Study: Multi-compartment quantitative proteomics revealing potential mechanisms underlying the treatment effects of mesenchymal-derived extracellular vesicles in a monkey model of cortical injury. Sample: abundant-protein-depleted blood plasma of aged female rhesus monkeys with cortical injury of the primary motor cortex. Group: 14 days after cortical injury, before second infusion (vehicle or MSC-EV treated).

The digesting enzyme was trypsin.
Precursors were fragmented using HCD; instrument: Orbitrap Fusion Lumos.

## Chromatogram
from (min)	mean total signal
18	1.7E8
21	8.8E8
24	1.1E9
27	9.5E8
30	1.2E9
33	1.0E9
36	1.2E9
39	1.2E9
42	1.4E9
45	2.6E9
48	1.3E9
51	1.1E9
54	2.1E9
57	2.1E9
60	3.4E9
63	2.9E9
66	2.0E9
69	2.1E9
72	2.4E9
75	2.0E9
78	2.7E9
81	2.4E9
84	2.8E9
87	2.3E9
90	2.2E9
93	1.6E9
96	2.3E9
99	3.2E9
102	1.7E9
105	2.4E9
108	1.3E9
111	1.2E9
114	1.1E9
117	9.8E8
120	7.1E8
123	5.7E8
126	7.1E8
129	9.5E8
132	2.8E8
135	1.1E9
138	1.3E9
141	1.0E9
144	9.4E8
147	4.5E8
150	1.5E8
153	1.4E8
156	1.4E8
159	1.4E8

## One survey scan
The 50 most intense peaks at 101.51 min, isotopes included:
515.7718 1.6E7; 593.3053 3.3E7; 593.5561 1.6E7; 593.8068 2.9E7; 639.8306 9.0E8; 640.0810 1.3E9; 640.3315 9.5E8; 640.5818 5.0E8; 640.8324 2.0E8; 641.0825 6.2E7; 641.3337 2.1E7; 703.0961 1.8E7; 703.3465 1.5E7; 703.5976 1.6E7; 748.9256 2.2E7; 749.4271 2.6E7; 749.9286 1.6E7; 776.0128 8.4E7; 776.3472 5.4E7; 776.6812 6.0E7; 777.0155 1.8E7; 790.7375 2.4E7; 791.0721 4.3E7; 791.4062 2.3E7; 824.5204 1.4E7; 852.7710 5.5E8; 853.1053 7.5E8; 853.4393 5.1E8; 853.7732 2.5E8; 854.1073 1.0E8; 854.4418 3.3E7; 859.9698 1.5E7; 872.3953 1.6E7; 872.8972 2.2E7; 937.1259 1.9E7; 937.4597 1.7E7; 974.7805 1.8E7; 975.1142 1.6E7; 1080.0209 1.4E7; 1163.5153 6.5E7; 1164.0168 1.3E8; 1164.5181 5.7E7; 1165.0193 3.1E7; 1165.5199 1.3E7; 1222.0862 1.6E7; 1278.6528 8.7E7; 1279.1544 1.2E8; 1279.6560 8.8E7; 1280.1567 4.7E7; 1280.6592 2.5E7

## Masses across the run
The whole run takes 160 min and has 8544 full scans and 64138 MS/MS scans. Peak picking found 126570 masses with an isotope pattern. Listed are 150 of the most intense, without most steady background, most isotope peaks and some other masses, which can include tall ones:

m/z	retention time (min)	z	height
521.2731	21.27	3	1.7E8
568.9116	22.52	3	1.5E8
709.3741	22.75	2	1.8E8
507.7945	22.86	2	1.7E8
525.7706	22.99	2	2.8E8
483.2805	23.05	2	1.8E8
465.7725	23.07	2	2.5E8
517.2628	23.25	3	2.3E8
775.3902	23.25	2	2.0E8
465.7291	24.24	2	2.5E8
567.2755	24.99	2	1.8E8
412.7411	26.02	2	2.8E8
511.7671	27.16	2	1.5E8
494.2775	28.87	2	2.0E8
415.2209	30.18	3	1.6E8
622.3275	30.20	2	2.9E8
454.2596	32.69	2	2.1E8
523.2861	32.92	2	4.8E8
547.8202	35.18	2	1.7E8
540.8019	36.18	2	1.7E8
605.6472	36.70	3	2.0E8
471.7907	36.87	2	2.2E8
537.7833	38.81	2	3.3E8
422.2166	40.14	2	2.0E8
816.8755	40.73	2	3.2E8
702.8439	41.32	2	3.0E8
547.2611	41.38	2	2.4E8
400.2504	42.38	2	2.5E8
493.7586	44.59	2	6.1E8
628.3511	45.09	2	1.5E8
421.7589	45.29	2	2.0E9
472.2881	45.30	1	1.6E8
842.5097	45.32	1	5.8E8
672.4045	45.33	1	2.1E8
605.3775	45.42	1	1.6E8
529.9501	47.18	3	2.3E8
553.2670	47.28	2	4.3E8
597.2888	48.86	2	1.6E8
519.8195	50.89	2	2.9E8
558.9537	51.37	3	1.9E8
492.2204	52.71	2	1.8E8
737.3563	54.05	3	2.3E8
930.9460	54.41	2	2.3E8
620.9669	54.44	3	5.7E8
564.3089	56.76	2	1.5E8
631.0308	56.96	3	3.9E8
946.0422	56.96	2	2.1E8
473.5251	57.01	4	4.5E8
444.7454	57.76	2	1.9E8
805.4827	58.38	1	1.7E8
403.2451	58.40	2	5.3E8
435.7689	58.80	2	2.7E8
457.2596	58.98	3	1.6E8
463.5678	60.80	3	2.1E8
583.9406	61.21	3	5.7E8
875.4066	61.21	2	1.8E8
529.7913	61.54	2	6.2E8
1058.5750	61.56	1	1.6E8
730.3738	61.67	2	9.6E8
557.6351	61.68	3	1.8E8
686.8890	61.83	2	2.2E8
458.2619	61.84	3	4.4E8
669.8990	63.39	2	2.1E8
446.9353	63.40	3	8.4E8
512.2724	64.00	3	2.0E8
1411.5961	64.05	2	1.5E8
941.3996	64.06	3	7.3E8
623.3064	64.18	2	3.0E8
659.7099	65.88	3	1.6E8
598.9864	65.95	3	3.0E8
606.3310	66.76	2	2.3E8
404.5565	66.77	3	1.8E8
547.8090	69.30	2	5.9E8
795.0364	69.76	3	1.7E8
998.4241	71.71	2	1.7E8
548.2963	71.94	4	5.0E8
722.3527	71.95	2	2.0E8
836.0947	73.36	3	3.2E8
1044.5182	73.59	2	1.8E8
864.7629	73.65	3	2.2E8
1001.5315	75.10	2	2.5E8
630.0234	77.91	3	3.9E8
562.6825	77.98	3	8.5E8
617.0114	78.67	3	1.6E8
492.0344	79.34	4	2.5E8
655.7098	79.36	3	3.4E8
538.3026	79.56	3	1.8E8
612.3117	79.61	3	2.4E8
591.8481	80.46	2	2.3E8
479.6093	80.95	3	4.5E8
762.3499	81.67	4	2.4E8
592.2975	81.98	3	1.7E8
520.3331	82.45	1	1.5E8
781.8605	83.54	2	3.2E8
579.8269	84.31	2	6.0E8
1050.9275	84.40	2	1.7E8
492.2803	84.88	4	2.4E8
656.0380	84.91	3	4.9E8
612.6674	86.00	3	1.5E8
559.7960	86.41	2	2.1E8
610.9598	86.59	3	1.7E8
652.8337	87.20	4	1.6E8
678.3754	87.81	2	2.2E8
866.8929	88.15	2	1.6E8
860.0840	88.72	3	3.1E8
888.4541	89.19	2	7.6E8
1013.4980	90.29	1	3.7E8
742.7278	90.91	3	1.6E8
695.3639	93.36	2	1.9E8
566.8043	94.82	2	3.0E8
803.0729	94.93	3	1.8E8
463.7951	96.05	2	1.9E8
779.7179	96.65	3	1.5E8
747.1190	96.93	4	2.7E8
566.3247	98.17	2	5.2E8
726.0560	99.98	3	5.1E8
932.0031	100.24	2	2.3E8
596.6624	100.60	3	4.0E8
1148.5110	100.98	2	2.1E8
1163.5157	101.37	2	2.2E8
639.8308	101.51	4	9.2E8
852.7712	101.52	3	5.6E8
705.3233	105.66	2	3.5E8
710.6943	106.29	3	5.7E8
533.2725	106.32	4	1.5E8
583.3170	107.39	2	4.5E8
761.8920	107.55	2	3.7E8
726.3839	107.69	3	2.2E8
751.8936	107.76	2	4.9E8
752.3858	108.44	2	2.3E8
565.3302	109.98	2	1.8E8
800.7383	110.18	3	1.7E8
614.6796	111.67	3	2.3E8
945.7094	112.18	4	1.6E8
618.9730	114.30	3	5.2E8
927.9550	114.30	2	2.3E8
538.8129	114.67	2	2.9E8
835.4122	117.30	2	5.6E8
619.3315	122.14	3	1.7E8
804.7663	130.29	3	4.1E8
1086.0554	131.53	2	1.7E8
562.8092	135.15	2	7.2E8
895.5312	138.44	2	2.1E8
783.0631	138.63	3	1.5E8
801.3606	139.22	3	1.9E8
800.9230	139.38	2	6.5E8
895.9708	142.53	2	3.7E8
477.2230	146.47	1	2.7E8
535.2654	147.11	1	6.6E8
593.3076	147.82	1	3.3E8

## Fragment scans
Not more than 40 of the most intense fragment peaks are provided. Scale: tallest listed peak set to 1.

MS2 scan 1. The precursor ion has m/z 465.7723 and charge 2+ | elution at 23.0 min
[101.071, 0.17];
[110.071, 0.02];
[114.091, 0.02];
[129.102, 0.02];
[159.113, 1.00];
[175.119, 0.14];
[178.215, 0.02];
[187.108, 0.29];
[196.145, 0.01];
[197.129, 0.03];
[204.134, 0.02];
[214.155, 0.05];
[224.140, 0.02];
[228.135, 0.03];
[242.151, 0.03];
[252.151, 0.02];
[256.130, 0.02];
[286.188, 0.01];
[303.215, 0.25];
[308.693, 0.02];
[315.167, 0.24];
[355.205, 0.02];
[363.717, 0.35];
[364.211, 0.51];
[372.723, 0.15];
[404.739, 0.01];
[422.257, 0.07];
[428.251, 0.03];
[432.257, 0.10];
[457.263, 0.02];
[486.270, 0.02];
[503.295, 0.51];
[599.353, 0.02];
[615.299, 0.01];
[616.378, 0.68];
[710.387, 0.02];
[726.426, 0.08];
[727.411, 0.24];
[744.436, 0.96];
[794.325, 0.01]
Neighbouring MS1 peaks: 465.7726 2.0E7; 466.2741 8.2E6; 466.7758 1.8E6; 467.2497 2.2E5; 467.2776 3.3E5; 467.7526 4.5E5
Interpreted peaks: Imm-Q (101.07) | a2+ (159.11) | y1+ (175.12) | b2+ (187.11) | internal QL-CO (214.16) | internal VQ (228.14) | internal QL (242.15) | y4++ (252.15) | y2-NH3+ (286.19) | y2+ (303.22) | y5++ (308.69) | b3+ (315.17) | y6-H2O++ (363.72) | y6-NH3++ (364.21) | y6++ (372.72) | y7++ (422.26) | b4+ (428.25) | y3+ (432.26) | prec-NH3++ (457.26) | y4-NH3+ (486.27) | y4+ (503.30) | y5-NH3+ (599.35) | y5+ (616.38) | y6-H2O+ (726.43) | y6-NH3+ (727.41) | y6+ (744.44)
Rank 1: SVQLAEKR
Conf.: 99%
Protein: Complement C3 (C3, H9EXI6)

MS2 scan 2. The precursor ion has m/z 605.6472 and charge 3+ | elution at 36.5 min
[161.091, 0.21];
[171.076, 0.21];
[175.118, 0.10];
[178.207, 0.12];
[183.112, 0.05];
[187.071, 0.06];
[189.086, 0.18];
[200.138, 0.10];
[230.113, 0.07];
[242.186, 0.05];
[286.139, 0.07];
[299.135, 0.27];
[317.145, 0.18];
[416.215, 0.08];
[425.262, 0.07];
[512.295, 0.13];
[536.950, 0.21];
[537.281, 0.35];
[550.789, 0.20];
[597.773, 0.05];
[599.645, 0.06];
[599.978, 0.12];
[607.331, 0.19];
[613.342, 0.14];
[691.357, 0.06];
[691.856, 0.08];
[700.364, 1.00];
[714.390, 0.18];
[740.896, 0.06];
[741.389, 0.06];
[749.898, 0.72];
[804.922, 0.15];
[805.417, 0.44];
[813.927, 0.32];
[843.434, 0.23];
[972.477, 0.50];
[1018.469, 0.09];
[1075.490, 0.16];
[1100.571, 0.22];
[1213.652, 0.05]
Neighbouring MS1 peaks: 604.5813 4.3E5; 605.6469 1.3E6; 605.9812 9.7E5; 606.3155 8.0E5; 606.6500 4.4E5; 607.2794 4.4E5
Interpreted peaks: a2+ (161.09) | b2-H2O+ (171.08) | y1+ (175.12) | internal GE (187.07) | b2+ (189.09) | internal TQ (230.11) | internal IK (242.19) | internal VGE (286.14) | b3-H2O+ (299.14) | b3+ (317.15) | b4+ (416.22) | y3+ (425.26) | y4+ (512.30) | y9++ (550.79) | prec-H2O+++ (599.65) | prec-H2O+++ 13C (599.98) | y10++ (607.33) | y5+ (613.34) | y12-H2O++ (691.36) | y12-NH3++ (691.86) | y12++ (700.36) | y6+ (714.39) | y13-H2O++ (740.90) | y13-NH3++ (741.39) | y13++ (749.90) | y14-H2O++ (804.92) | y14-NH3++ (805.42) | y14++ (813.93) | y7+ (843.43) | y8+ (972.48) | y9+ (1100.57) | y10+ (1213.65)
Rank 1: STQVGEIKEETTSHLR
Conf.: 99%
Protein: a variant or close relative of Cystatin kininogen-type domain-containing protein (KNG1, G7MK69)

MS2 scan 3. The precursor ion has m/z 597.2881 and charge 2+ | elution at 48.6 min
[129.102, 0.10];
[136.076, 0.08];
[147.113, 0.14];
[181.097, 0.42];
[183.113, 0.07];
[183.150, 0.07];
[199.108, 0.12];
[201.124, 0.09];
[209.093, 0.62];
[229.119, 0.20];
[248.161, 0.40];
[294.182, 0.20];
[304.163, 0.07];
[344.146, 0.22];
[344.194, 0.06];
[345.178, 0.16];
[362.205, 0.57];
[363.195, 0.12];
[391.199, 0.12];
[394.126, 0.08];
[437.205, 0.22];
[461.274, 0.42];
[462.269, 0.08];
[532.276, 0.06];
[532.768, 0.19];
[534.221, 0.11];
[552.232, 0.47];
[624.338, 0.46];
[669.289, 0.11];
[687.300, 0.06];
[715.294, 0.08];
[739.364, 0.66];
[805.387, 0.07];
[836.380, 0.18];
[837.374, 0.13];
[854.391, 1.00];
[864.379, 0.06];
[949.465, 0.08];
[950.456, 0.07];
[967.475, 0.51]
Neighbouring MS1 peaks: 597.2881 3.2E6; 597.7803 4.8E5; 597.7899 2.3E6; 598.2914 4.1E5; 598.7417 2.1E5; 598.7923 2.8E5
Interpreted peaks: y1-H2O+ (129.10) | Imm-Y (136.08) | y1+ (147.11) | a2+ (199.11) | internal LD-CO (201.12) | b2-H2O+ (209.09) | internal LD (229.12) | y2+ (248.16) | internal LDD (344.15) | y3-H2O+ (344.19) | y3-NH3+ (345.18) | y3+ (362.21) | internal DDY (394.13) | b4-H2O+ (437.21) | y4+ (461.27) | y9++ (532.77) | b5-H2O+ (552.23) | y5+ (624.34) | b6-H2O+ (715.29) | y6+ (739.36) | y7-H2O+ (836.38) | y7+ (854.39) | y8-H2O+ (949.47) | y8-NH3+ (950.46) | y8+ (967.48)
Rank 1: EPLDDYVNTK
Conf.: 99%
Protein: Plasminogen (PLG, P12545)

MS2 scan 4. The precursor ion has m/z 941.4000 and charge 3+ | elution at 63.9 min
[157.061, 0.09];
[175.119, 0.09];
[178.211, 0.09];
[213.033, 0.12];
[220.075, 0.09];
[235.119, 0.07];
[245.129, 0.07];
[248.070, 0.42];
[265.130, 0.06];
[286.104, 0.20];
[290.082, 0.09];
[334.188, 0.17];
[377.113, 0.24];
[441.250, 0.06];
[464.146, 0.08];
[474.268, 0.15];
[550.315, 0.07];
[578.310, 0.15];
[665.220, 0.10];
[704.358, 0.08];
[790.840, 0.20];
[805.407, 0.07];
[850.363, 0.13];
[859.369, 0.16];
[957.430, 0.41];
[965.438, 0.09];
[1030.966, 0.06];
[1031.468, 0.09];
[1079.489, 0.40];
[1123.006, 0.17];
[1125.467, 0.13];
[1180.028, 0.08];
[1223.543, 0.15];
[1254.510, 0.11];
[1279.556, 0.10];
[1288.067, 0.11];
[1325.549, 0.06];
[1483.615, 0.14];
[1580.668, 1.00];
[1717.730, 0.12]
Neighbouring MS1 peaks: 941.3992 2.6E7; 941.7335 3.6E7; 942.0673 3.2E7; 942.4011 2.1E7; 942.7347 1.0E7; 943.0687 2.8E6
Interpreted peaks: y1+ (175.12) | a2+ (220.08) | internal HP (235.12) | internal PF (245.13) | b2+ (248.07) | internal C[Carbamidomethyl]E (290.08) | internal PVH (334.19) | b3+ (377.11) | internal PFPV (441.25) | b4+ (464.15) | y4+ (474.27) | internal PFPVH (578.31) | b6+ (665.22) | y6+ (704.36) | y14++ (790.84) | y7+ (805.41) | y15-H2O++ (850.36) | y15++ (859.37) | y17++ (957.43) | y8+ (965.44) | y18++ (1030.97) | y18++ 13C (1031.47) | y19++ (1079.49) | y20++ (1123.01) | y9+ (1125.47) | y21++ (1180.03) | y22++ (1223.54) | y10+ (1254.51) | y23-NH3++ (1279.56) | y23++ (1288.07) | y11+ (1325.55) | y13+ (1483.62) | y14+ (1580.67) | y15+ (1717.73)
Rank 1: SC[Carbamidomethyl]ESNSPFPVHPGTAEC[Carbamidomethyl]C[Carbamidomethyl]TTEGLER
Conf.: 99%
Protein: Vitamin D-binding protein (GC, G7MT44)

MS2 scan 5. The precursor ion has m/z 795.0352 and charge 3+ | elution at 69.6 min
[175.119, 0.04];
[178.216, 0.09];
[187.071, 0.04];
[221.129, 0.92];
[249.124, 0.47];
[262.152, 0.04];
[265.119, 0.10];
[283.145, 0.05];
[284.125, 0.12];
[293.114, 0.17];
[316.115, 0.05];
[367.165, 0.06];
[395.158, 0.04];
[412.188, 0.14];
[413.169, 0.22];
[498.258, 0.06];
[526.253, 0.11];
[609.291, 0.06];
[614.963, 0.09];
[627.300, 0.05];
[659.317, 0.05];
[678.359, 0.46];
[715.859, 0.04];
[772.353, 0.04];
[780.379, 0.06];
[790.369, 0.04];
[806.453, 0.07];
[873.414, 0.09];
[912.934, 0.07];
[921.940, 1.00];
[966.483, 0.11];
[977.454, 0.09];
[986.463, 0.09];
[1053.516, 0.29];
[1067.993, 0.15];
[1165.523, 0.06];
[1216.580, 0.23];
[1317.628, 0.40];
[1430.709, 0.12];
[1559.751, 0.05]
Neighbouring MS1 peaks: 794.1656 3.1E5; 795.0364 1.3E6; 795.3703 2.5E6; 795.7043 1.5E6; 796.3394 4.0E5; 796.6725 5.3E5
Interpreted peaks: y1+ (175.12) | internal GE (187.07) | a2+ (221.13) | b2+ (249.12) | y2+ (262.15) | internal TY (265.12) | internal EPG (284.13) | internal YE (293.11) | internal GEE (316.12) | b3+ (412.19) | internal EPGE (413.17) | internal PGEEI (526.25) | internal PGEEIT (627.30) | y11++ (659.32) | y6+ (678.36) | y12++ (715.86) | y13++ (780.38) | y7+ (806.45) | y15++ (873.41) | y16-H2O++ (912.93) | y16++ (921.94) | y8+ (966.48) | y17-H2O++ (977.45) | y17++ (986.46) | y9+ (1053.52) | y18++ (1067.99) | y10+ (1216.58) | y11+ (1317.63) | y12+ (1430.71) | y13+ (1559.75)
Rank 1: TFYEPGEEITYSC[Carbamidomethyl]KPGYVSR
Conf.: 99%
Protein: Beta-2-glycoprotein 1 (EGK_08894, G7NJA8)

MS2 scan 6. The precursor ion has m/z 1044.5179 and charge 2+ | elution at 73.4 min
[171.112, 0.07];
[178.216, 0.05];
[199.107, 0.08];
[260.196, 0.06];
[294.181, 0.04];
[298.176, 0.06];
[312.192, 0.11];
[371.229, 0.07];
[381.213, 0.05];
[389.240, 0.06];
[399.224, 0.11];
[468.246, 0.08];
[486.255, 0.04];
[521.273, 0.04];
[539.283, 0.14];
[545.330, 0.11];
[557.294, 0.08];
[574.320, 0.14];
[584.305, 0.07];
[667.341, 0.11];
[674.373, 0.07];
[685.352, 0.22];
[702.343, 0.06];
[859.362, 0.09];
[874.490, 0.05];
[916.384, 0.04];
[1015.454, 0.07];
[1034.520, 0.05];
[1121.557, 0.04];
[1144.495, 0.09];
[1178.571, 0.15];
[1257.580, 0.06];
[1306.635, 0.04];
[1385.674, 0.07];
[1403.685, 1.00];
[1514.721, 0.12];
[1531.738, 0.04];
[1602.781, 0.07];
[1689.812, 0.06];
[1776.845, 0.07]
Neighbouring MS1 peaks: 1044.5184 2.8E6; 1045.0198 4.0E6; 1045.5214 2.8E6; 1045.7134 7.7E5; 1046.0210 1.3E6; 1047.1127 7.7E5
Interpreted peaks: a2+ (171.11) | b2+ (199.11) | y2+ (260.20) | b3-H2O+ (294.18) | internal PLS (298.18) | b3+ (312.19) | y3-H2O+ (371.23) | b4-H2O+ (381.21) | y3+ (389.24) | b4+ (399.22) | b5-H2O+ (468.25) | b5+ (486.26) | b6-H2O+ (539.28) | y5+ (545.33) | b6+ (557.29) | internal PLSSAQ (584.31) | b7-H2O+ (667.34) | y6+ (674.37) | b7+ (685.35) | y13++ (702.34) | y8+ (874.49) | y9+ (1034.52) | y10+ (1121.56) | y11+ (1178.57) | y12+ (1306.64) | y13-H2O+ (1385.67) | y13+ (1403.69) | y14-NH3+ (1514.72) | y14+ (1531.74) | y15+ (1602.78) | y16+ (1689.81) | y17+ (1776.85)
Rank 1: TPLSSAQPQGSC[Carbamidomethyl]SLEGVEIK
Conf.: 99%
Protein: Complement C2 (C2, F6YJW2)

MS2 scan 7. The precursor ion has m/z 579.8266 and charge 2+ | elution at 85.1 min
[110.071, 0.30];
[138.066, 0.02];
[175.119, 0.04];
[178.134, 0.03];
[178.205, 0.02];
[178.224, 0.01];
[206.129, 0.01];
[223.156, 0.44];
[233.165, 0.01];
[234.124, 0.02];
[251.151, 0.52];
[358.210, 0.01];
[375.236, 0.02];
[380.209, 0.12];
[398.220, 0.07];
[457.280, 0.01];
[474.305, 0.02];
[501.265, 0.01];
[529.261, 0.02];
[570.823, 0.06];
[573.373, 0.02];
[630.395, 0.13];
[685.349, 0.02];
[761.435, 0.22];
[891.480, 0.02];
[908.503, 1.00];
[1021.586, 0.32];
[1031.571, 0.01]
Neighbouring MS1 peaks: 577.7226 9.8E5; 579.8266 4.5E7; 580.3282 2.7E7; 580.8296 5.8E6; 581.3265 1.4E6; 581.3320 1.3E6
Interpreted peaks: Imm-H (110.07) | y1+ (175.12) | a2+ (223.16) | b2+ (251.15) | y3-NH3+ (358.21) | y3+ (375.24) | b3-H2O+ (380.21) | b3+ (398.22) | y4-NH3+ (457.28) | y4+ (474.31) | a4+ (501.27) | b4+ (529.26) | prec-H2O++ (570.82) | y5+ (573.37) | y6+ (630.40) | b6+ (685.35) | y7+ (761.44) | y8-NH3+ (891.48) | y8+ (908.50) | y9+ (1021.59)
Rank 1: HLFMGVVSLR
Conf.: 99%
Protein: Alpha-2-HS-glycoprotein (AHSG, F6WRS6)

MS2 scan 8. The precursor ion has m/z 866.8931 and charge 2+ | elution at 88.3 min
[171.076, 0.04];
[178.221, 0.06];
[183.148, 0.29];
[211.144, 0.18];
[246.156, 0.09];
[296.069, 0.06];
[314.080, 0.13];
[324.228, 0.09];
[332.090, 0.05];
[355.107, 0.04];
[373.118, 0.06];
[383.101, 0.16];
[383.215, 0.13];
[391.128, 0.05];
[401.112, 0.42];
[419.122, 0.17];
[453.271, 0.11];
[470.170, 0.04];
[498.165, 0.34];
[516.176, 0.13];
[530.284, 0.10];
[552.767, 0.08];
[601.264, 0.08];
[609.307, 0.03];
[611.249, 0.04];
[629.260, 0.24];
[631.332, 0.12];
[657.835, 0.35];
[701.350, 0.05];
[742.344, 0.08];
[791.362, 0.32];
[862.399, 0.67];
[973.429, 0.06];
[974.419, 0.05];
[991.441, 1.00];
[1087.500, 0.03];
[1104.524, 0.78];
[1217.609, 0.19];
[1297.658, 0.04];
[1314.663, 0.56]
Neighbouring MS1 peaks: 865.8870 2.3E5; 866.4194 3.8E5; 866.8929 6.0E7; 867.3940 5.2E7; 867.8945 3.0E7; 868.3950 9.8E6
Interpreted peaks: internal PL-CO (183.15) | internal PL (211.14) | y2+ (246.16) | b3-H2O+ (314.08) | internal PLL (324.23) | b3+ (332.09) | y3+ (383.22) | a4+ (391.13) | b4-H2O+ (401.11) | b4+ (419.12) | internal PLLE (453.27) | b5-H2O+ (498.17) | b5+ (516.18) | y4+ (530.28) | y9++ (552.77) | a6+ (601.26) | y10++ (609.31) | b6-H2O+ (611.25) | b6+ (629.26) | y5+ (631.33) | y11++ (657.84) | y12++ (701.35) | b7+ (742.34) | y6+ (791.36) | y7+ (862.40) | y8-H2O+ (973.43) | y8-NH3+ (974.42) | y8+ (991.44) | y9-NH3+ (1087.50) | y9+ (1104.52) | y10+ (1217.61) | y11+ (1314.66)
Rank 1: C[Pyro-carbamidomethyl]STSPLLEAC[Carbamidomethyl]TFHRA
Conf.: 70%
Protein: Serotransferrin (TF, A0A5K1UJL3), if the peptide is right

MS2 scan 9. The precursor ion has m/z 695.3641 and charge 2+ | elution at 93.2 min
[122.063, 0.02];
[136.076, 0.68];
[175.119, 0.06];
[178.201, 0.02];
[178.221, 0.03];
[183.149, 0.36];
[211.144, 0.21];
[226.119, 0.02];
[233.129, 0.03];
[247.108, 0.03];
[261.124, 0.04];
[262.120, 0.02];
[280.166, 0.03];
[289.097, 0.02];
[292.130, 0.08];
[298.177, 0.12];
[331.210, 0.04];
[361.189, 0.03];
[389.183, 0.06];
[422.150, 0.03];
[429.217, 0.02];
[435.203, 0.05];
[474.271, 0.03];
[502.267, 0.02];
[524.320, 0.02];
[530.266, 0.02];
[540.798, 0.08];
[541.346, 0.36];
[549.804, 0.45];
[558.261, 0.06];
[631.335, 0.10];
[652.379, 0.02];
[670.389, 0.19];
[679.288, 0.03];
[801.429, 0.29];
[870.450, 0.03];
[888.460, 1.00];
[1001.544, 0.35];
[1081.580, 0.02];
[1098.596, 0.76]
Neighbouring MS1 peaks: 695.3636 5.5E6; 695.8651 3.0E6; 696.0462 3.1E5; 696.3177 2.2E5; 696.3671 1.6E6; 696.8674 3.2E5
Interpreted peaks: Imm-Y (136.08) | y1+ (175.12) | internal PL-CO (183.15) | internal PL (211.14) | internal YP-CO (233.13) | internal YP (261.12) | internal PLS-H2O (280.17) | b3+ (292.13) | internal PLS (298.18) | y3+ (331.21) | a4+ (361.19) | b4+ (389.18) | internal PLSM (429.22) | a5+ (474.27) | b5+ (502.27) | y5-NH3+ (524.32) | y10-H2O++ (540.80) | y5+ (541.35) | y10++ (549.80) | internal PLSME (558.26) | y11++ (631.34) | y6-H2O+ (652.38) | y6+ (670.39) | y7+ (801.43) | y8-H2O+ (870.45) | y8+ (888.46) | y9+ (1001.54) | y10-NH3+ (1081.58) | y10+ (1098.60)
Rank 1: GAYPLSMEPIGVR
Conf.: 99%
Protein: Ceruloplasmin (CP, A0A1D5QT32)

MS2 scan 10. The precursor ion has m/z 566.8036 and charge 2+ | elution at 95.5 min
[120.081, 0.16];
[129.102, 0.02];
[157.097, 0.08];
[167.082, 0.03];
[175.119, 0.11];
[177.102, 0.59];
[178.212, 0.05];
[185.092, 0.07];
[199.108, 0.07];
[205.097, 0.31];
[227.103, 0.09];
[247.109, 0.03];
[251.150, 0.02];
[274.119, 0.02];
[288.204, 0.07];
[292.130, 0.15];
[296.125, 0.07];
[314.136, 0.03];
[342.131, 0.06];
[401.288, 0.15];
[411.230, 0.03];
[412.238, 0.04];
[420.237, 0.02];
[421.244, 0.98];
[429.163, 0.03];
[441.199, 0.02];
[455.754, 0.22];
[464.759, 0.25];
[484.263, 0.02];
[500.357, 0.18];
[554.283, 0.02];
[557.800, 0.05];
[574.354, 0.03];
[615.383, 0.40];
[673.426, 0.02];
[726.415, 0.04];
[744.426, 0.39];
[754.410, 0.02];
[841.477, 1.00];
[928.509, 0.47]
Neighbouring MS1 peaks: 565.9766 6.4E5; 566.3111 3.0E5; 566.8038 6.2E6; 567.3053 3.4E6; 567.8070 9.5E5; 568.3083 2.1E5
Interpreted peaks: Imm-F (120.08) | internal SP-CO (157.10) | internal SP-H2O (167.08) | y1+ (175.12) | a2+ (177.10) | internal SP (185.09) | internal PE-CO (199.11) | b2+ (205.10) | internal PE (227.10) | b3-H2O+ (274.12) | y2+ (288.20) | b3+ (292.13) | internal SPE-H2O (296.13) | internal SPE (314.14) | internal PED (342.13) | y3+ (401.29) | y7-H2O++ (412.24) | y7++ (421.24) | internal SPED (429.16) | internal PEDV (441.20) | y8-H2O++ (455.75) | y8++ (464.76) | y4+ (500.36) | internal PEDVL (554.28) | prec-H2O++ (557.80) | y5+ (615.38) | y6-H2O+ (726.42) | y6+ (744.43) | y7+ (841.48) | y8+ (928.51)
Rank 1: GFSPEDVLIR
Conf.: 99%
Protein: IGHA*22 (IGHA, A0AA48P8J6)

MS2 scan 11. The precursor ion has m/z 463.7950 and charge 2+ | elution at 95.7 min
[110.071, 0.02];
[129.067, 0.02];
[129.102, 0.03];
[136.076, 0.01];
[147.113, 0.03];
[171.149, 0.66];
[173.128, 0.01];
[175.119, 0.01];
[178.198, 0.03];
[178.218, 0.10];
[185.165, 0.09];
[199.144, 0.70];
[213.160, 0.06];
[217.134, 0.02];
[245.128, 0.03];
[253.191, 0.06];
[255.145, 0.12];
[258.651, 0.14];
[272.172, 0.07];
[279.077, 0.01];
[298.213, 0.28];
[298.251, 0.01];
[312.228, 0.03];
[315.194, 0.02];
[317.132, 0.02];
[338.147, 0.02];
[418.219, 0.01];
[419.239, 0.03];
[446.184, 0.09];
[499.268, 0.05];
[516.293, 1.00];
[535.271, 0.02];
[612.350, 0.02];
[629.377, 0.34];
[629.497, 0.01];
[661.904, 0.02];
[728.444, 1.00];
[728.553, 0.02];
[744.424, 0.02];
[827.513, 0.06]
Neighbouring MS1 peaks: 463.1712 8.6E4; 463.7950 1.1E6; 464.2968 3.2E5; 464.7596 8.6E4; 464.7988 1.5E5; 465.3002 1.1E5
Interpreted peaks: a2+ (171.15) | y1+ (175.12) | internal VL-CO (185.17) | b2+ (199.14) | internal VL (213.16) | internal PF-CO (217.13) | internal PF (245.13) | y2-NH3+ (255.15) | y4++ (258.65) | y2+ (272.17) | b3+ (298.21) | internal VVL (312.23) | y5++ (315.19) | y3+ (419.24) | y4-NH3+ (499.27) | y4+ (516.29) | y5-NH3+ (612.35) | y5+ (629.38) | y6+ (728.44) | y7+ (827.51)
Rank 1: VVVLPFPR
Conf.: 99%
Protein: Cystatin fetuin-B-type domain-containing protein (EGK_11810, G7MJ29)

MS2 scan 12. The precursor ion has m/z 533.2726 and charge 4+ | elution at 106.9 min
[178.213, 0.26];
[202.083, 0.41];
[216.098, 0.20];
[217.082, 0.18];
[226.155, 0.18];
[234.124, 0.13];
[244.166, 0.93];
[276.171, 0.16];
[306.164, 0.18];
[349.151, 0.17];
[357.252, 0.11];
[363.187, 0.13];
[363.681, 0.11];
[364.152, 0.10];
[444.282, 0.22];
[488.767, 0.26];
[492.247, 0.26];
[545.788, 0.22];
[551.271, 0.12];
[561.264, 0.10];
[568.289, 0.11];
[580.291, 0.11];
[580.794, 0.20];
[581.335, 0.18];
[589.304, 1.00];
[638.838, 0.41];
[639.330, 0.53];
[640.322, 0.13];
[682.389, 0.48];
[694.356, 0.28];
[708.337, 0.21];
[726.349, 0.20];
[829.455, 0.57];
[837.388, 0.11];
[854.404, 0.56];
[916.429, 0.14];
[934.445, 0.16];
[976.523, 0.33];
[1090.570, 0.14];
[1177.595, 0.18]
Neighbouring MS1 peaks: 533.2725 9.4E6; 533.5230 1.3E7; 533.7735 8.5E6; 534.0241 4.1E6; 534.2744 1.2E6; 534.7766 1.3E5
Interpreted peaks: internal SN (202.08) | internal SQ (216.10) | internal SE (217.08) | y2-H2O+ (226.16) | y2+ (244.17) | b2+ (276.17) | internal SNF (349.15) | y3+ (357.25) | b6++ (363.68) | internal SEF (364.15) | y4+ (444.28) | y8++ (488.77) | b4+ (492.25) | y9++ (545.79) | y10-NH3++ (580.79) | y5+ (581.34) | y10++ (589.30) | y11++ (638.84) | y6+ (682.39) | y12-NH3++ (694.36) | b6-H2O+ (708.34) | b6+ (726.35) | y7+ (829.46) | b7-NH3+ (837.39) | b7+ (854.40) | y8+ (976.52) | y9+ (1090.57) | y10+ (1177.60)
Rank 1: FKSEFSQVSNFFTHSLPK
Conf.: 99%
Protein: Histidine-rich glycoprotein (EGK_11809, G7MJ28)

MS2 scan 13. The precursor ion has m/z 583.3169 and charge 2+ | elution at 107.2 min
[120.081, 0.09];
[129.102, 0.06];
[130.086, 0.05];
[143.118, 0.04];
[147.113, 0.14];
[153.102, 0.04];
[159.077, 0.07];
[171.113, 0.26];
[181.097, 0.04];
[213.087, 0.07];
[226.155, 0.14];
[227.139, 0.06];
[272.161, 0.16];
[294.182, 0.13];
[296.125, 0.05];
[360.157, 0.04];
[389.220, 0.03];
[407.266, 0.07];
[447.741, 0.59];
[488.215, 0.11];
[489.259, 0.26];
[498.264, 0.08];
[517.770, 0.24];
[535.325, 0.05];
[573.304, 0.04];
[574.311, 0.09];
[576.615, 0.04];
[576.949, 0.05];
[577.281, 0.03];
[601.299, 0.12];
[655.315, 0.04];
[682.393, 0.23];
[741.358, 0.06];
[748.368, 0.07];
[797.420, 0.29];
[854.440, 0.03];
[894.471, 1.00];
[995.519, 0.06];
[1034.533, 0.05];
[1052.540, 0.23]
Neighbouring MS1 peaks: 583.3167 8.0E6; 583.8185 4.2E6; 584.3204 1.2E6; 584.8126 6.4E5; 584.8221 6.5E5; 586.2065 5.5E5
Interpreted peaks: Imm-F (120.08) | y1-H2O+ (129.10) | y1-NH3+ (130.09) | a2+ (143.12) | y1+ (147.11) | b2-H2O+ (153.10) | internal GT (159.08) | b2+ (171.11) | internal PD (213.09) | b3+ (272.16) | y2+ (294.18) | internal PDF (360.16) | internal FQL (389.22) | y3+ (407.27) | y7++ (447.74) | internal PDFQ (488.22) | y8-H2O++ (489.26) | y8++ (498.26) | y9-H2O++ (517.77) | y4+ (535.33) | prec-H2O++ (574.31) | internal PDFQL (601.30) | y5+ (682.39) | b7-H2O+ (741.36) | internal PDFQLF (748.37) | y6+ (797.42) | b8-H2O+ (854.44) | y7+ (894.47) | y8+ (995.52) | y9-H2O+ (1034.53) | y9+ (1052.54)
Rank 1: LGTPDFQLFK
Conf.: 99%
Protein: Alpha-1-B glycoprotein (A1BG, F7FJQ0)

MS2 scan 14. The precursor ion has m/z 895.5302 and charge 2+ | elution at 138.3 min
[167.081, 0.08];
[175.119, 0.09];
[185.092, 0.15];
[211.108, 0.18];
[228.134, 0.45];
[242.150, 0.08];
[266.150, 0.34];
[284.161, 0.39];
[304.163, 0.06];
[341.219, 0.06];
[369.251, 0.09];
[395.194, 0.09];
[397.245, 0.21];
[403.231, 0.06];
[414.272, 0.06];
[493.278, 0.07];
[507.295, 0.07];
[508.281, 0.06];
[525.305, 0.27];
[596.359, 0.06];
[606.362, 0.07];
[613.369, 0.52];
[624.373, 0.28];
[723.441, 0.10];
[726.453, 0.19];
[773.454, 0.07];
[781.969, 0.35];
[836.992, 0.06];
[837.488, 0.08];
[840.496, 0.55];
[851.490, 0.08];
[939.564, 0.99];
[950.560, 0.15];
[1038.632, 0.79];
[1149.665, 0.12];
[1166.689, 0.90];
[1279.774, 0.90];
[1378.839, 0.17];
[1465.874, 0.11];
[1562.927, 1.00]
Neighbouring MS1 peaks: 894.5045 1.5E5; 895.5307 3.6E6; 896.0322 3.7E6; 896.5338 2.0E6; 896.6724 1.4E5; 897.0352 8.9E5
Interpreted peaks: internal PS-H2O (167.08) | y1+ (175.12) | internal PS (185.09) | b2-NH3+ (211.11) | b2+ (228.13) | internal LQ (242.15) | internal PSV-H2O (266.15) | internal PSV (284.16) | y2+ (304.16) | internal VLQ (341.22) | b4-NH3+ (395.19) | internal PSVL (397.25) | y3+ (403.23) | b5-H2O+ (493.28) | internal PSVLQ (525.31) | b6-H2O+ (606.36) | y5+ (613.37) | b6+ (624.37) | y6+ (726.45) | y14-NH3++ (773.45) | y14++ (781.97) | y15-H2O++ (836.99) | y15-NH3++ (837.49) | y7+ (840.50) | y8+ (939.56) | b9+ (950.56) | y9+ (1038.63) | y10-NH3+ (1149.67) | y10+ (1166.69) | y11+ (1279.77) | y12+ (1378.84) | y13+ (1465.87) | y14+ (1562.93)
Rank 1: VQPSVLQVVNLPIVER
Conf.: 50%
Other candidates: VQPSVLQVVNLPLVER, probability 50%
I/L variants: identical fragment masses.
Protein: Prothrombin (EGK_06305, G7NDG8)

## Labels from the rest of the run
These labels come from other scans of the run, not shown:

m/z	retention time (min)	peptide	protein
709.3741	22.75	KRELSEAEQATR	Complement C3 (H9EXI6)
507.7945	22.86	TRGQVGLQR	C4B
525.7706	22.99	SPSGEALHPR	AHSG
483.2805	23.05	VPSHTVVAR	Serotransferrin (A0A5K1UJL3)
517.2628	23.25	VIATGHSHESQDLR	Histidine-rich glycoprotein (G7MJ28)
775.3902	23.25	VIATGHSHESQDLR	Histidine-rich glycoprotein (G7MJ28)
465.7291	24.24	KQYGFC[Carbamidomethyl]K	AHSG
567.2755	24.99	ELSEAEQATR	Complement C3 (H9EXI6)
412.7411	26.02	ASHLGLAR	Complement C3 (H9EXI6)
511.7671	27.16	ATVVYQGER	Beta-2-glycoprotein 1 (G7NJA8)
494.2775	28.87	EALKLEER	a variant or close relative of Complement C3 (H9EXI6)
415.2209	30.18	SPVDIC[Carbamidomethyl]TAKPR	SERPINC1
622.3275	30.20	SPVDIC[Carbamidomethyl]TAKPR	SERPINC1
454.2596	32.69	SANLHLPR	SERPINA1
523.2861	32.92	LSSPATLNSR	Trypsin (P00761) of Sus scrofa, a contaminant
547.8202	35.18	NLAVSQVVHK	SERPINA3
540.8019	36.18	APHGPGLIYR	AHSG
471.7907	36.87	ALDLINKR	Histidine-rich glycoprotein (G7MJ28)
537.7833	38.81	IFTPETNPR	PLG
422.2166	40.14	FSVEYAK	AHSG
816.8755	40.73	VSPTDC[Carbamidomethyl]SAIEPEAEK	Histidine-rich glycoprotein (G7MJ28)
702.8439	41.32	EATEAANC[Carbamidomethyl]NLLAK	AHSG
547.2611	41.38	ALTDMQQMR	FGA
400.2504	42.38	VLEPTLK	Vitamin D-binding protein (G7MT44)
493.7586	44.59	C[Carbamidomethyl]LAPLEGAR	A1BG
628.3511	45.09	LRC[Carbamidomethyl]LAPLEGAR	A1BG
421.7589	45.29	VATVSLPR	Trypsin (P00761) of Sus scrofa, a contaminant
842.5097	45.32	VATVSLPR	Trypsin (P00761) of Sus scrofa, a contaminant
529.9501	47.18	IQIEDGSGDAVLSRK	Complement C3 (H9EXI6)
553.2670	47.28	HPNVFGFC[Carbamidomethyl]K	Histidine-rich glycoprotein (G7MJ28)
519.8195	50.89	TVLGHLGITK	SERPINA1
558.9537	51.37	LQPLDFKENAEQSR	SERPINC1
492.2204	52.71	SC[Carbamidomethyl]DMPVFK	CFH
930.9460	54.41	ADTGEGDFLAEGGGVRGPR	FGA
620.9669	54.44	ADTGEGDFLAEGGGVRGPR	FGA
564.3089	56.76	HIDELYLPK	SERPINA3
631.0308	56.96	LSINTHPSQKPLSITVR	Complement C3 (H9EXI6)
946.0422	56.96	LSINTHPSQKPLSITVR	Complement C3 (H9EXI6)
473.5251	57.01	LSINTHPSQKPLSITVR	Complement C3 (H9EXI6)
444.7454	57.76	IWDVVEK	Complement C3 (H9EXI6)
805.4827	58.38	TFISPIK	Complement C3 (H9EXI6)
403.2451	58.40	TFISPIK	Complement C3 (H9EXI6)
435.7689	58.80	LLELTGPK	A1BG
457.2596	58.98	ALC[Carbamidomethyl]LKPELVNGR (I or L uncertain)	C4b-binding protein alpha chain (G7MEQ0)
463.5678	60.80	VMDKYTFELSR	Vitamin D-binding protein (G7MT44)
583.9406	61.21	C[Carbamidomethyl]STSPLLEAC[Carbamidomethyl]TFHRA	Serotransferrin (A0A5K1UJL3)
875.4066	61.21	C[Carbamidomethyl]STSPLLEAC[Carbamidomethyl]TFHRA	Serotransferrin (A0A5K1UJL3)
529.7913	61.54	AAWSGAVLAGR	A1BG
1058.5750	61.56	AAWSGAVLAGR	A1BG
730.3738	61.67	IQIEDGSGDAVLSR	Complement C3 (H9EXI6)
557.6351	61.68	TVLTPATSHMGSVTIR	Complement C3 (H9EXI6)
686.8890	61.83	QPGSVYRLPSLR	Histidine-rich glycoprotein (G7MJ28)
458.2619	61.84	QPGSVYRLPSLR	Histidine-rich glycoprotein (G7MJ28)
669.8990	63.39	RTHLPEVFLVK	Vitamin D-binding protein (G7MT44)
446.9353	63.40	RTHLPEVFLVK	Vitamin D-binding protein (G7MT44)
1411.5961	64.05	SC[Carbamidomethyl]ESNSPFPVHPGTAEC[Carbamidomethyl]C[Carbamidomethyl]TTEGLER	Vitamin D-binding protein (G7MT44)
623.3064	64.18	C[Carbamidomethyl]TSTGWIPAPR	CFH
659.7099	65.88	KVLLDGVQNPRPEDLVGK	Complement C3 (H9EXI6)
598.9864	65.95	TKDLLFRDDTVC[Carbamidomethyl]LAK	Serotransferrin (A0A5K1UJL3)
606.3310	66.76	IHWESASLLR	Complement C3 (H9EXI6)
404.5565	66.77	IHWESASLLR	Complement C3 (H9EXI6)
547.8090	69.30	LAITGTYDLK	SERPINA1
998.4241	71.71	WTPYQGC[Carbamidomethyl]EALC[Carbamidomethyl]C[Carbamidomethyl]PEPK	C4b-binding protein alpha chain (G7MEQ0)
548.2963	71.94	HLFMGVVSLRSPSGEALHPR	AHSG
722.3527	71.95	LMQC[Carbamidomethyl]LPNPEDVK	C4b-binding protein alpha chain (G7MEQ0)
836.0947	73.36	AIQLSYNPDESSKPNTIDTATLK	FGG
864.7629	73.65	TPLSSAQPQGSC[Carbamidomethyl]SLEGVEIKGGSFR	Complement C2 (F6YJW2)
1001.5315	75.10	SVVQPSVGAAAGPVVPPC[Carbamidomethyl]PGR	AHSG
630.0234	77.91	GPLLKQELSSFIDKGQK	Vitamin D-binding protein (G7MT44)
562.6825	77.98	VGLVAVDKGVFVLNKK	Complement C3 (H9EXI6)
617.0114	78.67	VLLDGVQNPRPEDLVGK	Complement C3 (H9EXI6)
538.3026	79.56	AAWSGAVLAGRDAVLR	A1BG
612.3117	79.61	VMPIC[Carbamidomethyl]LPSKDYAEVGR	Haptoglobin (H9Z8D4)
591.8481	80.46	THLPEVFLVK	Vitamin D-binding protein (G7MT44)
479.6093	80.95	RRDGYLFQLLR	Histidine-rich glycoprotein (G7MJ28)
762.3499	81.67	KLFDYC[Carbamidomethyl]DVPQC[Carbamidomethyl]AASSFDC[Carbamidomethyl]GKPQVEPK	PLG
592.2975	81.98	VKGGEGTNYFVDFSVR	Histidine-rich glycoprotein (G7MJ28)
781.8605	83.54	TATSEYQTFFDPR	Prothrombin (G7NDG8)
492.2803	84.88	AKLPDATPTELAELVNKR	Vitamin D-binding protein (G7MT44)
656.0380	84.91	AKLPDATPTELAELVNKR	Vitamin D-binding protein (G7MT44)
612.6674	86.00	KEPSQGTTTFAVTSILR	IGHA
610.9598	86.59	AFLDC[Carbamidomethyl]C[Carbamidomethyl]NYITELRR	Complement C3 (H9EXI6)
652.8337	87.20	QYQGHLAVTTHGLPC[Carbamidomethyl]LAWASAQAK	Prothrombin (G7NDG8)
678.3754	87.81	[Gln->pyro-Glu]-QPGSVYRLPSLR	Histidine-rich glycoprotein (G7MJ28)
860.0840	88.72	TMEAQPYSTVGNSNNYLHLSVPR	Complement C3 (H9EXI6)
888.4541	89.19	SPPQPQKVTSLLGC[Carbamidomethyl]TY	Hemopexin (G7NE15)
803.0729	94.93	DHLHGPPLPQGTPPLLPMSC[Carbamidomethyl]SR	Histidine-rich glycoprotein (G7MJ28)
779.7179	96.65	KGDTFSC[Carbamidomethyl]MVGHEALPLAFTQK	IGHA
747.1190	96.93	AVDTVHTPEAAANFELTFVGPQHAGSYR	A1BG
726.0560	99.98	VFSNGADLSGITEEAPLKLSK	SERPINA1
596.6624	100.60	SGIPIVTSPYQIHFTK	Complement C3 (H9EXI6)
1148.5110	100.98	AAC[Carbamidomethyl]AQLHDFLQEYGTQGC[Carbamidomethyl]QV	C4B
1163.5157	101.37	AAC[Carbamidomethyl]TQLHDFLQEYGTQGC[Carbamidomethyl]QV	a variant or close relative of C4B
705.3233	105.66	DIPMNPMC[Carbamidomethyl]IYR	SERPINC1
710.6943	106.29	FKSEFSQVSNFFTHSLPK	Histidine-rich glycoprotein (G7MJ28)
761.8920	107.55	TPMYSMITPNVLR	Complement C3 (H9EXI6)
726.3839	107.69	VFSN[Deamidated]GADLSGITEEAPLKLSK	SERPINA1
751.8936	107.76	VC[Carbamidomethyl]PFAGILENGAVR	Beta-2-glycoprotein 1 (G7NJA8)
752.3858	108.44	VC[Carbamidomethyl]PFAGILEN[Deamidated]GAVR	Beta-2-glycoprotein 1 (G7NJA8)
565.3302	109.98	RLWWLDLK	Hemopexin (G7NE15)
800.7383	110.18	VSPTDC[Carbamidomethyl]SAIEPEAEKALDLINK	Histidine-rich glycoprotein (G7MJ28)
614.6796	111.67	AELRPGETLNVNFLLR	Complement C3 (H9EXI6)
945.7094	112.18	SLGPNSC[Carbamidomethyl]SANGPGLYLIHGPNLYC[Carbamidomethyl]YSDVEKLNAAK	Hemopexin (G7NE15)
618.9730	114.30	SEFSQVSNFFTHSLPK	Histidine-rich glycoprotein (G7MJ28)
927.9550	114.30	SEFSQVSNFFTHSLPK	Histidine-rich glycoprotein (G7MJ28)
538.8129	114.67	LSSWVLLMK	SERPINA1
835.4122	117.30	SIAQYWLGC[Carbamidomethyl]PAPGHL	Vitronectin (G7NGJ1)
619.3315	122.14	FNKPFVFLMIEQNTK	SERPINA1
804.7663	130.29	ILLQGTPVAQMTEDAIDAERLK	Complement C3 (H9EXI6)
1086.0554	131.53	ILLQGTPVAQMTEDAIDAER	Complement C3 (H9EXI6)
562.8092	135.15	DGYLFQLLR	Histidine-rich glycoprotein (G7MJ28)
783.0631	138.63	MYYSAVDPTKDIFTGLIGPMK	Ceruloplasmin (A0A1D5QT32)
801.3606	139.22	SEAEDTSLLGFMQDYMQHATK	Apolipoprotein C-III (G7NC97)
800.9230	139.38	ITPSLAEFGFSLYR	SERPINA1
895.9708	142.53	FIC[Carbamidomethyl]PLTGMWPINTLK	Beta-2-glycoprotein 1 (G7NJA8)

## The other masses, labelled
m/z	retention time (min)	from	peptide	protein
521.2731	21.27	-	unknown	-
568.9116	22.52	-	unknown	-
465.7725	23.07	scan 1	SVQLAEKR	Complement C3 (H9EXI6)
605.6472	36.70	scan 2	STQVGEIKEETTSHLR	a variant or close relative of KNG1
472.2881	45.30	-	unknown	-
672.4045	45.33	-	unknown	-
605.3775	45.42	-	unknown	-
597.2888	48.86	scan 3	EPLDDYVNTK	PLG
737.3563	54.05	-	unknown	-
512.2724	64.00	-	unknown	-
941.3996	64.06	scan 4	SC[Carbamidomethyl]ESNSPFPVHPGTAEC[Carbamidomethyl]C[Carbamidomethyl]TTEGLER	Vitamin D-binding protein (G7MT44)
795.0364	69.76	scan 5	TFYEPGEEITYSC[Carbamidomethyl]KPGYVSR	Beta-2-glycoprotein 1 (G7NJA8)
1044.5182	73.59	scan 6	TPLSSAQPQGSC[Carbamidomethyl]SLEGVEIK	Complement C2 (F6YJW2)
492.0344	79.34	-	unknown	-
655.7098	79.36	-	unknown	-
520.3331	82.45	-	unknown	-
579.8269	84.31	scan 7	HLFMGVVSLR	AHSG
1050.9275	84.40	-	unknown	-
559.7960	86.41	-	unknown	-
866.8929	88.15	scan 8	C[Pyro-carbamidomethyl]STSPLLEAC[Carbamidomethyl]TFHRA (uncertain)	Serotransferrin (A0A5K1UJL3), if the peptide is right
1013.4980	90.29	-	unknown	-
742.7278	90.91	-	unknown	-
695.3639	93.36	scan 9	GAYPLSMEPIGVR	Ceruloplasmin (A0A1D5QT32)
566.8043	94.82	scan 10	GFSPEDVLIR	IGHA
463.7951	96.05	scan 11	VVVLPFPR	Cystatin fetuin-B-type domain-containing protein (G7MJ29)
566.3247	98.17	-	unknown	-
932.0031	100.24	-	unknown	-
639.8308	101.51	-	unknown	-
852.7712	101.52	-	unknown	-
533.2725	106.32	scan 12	FKSEFSQVSNFFTHSLPK	Histidine-rich glycoprotein (G7MJ28)
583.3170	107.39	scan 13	LGTPDFQLFK	A1BG
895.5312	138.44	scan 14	VQPSVLQVVNLPIVER (I or L uncertain)	Prothrombin (G7NDG8)
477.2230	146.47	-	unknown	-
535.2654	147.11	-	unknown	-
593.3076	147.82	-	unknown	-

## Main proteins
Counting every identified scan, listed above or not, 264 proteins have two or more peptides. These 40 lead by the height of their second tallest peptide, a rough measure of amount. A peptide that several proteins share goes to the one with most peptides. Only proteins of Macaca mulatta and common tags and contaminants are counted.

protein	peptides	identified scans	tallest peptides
Complement C3 (C3, H9EXI6)	295	1186	9.6E8 8.5E8 5.3E8
Vitamin D-binding protein (GC, G7MT44)	90	385	8.4E8 7.3E8 4.9E8
Alpha-1-B glycoprotein (A1BG, F7FJQ0)	71	328	6.2E8 6.1E8 4.8E8
Alpha-1-antitrypsin (SERPINA1, F6U0C8)	74	333	6.5E8 5.9E8 5.1E8
Serotransferrin (TF, A0A5K1UJL3)	129	536	6.6E8 5.7E8 3.0E8
Histidine-rich glycoprotein (EGK_11809, G7MJ28)	105	503	7.2E8 5.7E8 5.2E8
Alpha-2-HS-glycoprotein (AHSG, F6WRS6)	51	233	6.0E8 5.0E8 3.0E8
Trypsin (P00761, Sus scrofa), a common contaminant	17	89	2.0E9 4.8E8 7.4E7
Beta-2-glycoprotein 1 (EGK_08894, G7NJA8)	56	274	4.9E8 3.7E8 1.7E8
Prothrombin (EGK_06305, G7NDG8)	67	206	4.1E8 3.2E8 2.1E8
Antithrombin-III (SERPINC1, A0N066)	58	182	3.5E8 2.9E8 1.9E8
Complement C4-B preproprotein (C4B, H9YW54)	193	493	4.0E8 2.6E8 2.2E8
Vitronectin (EGK_08321, G7NGJ1)	42	134	5.6E8 2.5E8 1.2E8
Plasminogen (PLG, P12545)	155	487	3.3E8 2.4E8 1.6E8
Fibrinogen alpha chain (FGA, F6UZ60)	114	433	5.7E8 2.4E8 1.4E8
Hemopexin (EGK_06541, G7NE15)	56	211	7.6E8 2.3E8 1.8E8
Complement factor H (CFH, H9H3P6)	159	508	3.0E8 1.8E8 9.7E7
Complement C2 (C2, F6YJW2)	135	381	2.2E8 1.8E8 1.4E8
C4b-binding protein alpha chain (EGK_01711, G7MEQ0)	67	229	2.0E8 1.7E8 1.6E8
Ceruloplasmin (CP, A0A1D5QT32)	90	287	1.9E8 1.5E8 1.1E8
IGHA*22 (IGHA, A0AA48P8J6)	43	149	3.0E8 1.5E8 1.5E8
Serpin family A member 3 (SERPINA3, F6SL92)	38	104	1.7E8 1.5E8 8.8E7
Cystatin kininogen-type domain-containing protein (KNG1, G7MK69)	66	200	2.0E8 1.4E8 9.7E7
Haptoglobin (HP, H9Z8D4)	51	158	2.4E8 1.4E8 1.2E8
Fibrinogen beta chain (FGB, F6UZ87)	81	252	1.3E8 1.2E8 1.2E8
Alpha-albumin (EGK_15801, G7MT38)	63	124	1.1E8 1.0E8 5.5E7
Apolipoprotein C-III (EGK_06927, G7NC97)	16	54	1.9E8 9.8E7 9.1E7
Cystatin fetuin-B-type domain-containing protein (EGK_11810, G7MJ29)	34	92	1.9E8 9.3E7 8.8E7
Fibrinogen gamma chain (FGG, F6UZ20)	51	147	3.2E8 8.3E7 6.7E7
Mannose-binding protein C (MBL1, A0A5F7ZTL1)	24	60	1.1E8 8.3E7 6.0E7
Gelsolin (GSN, F7HP21)	81	219	8.3E7 7.8E7 6.9E7
Complement component C9 (C9, F7GRY2)	51	113	8.3E7 7.8E7 5.3E7
Albumin (ALB, Q28522)	93	238	1.0E8 7.5E7 5.9E7
Protein AMBP (EGK_07399, G7NG46)	34	94	1.3E8 7.2E7 6.7E7
Clusterin (CLU, A0A5F7ZJ02)	46	125	9.0E7 6.9E7 6.7E7
Apolipoprotein B-100 (APOB, F7CEU1)	269	384	1.6E8 6.6E7 5.2E7
Apolipoprotein(a) (LPA, P14417)	50	128	9.7E7 6.1E7 4.2E7
Mannan-binding lectin serine protease 2 (MASP2, F6SW75)	30	58	8.7E7 5.9E7 4.4E7
Inter-alpha-trypsin inhibitor heavy chain H3 (ITIH3, F7GAT4)	38	104	6.7E7 5.7E7 5.4E7
Zinc-alpha-2-glycoprotein (AZGP1, F6YWS9)	29	85	6.2E7 5.7E7 3.5E7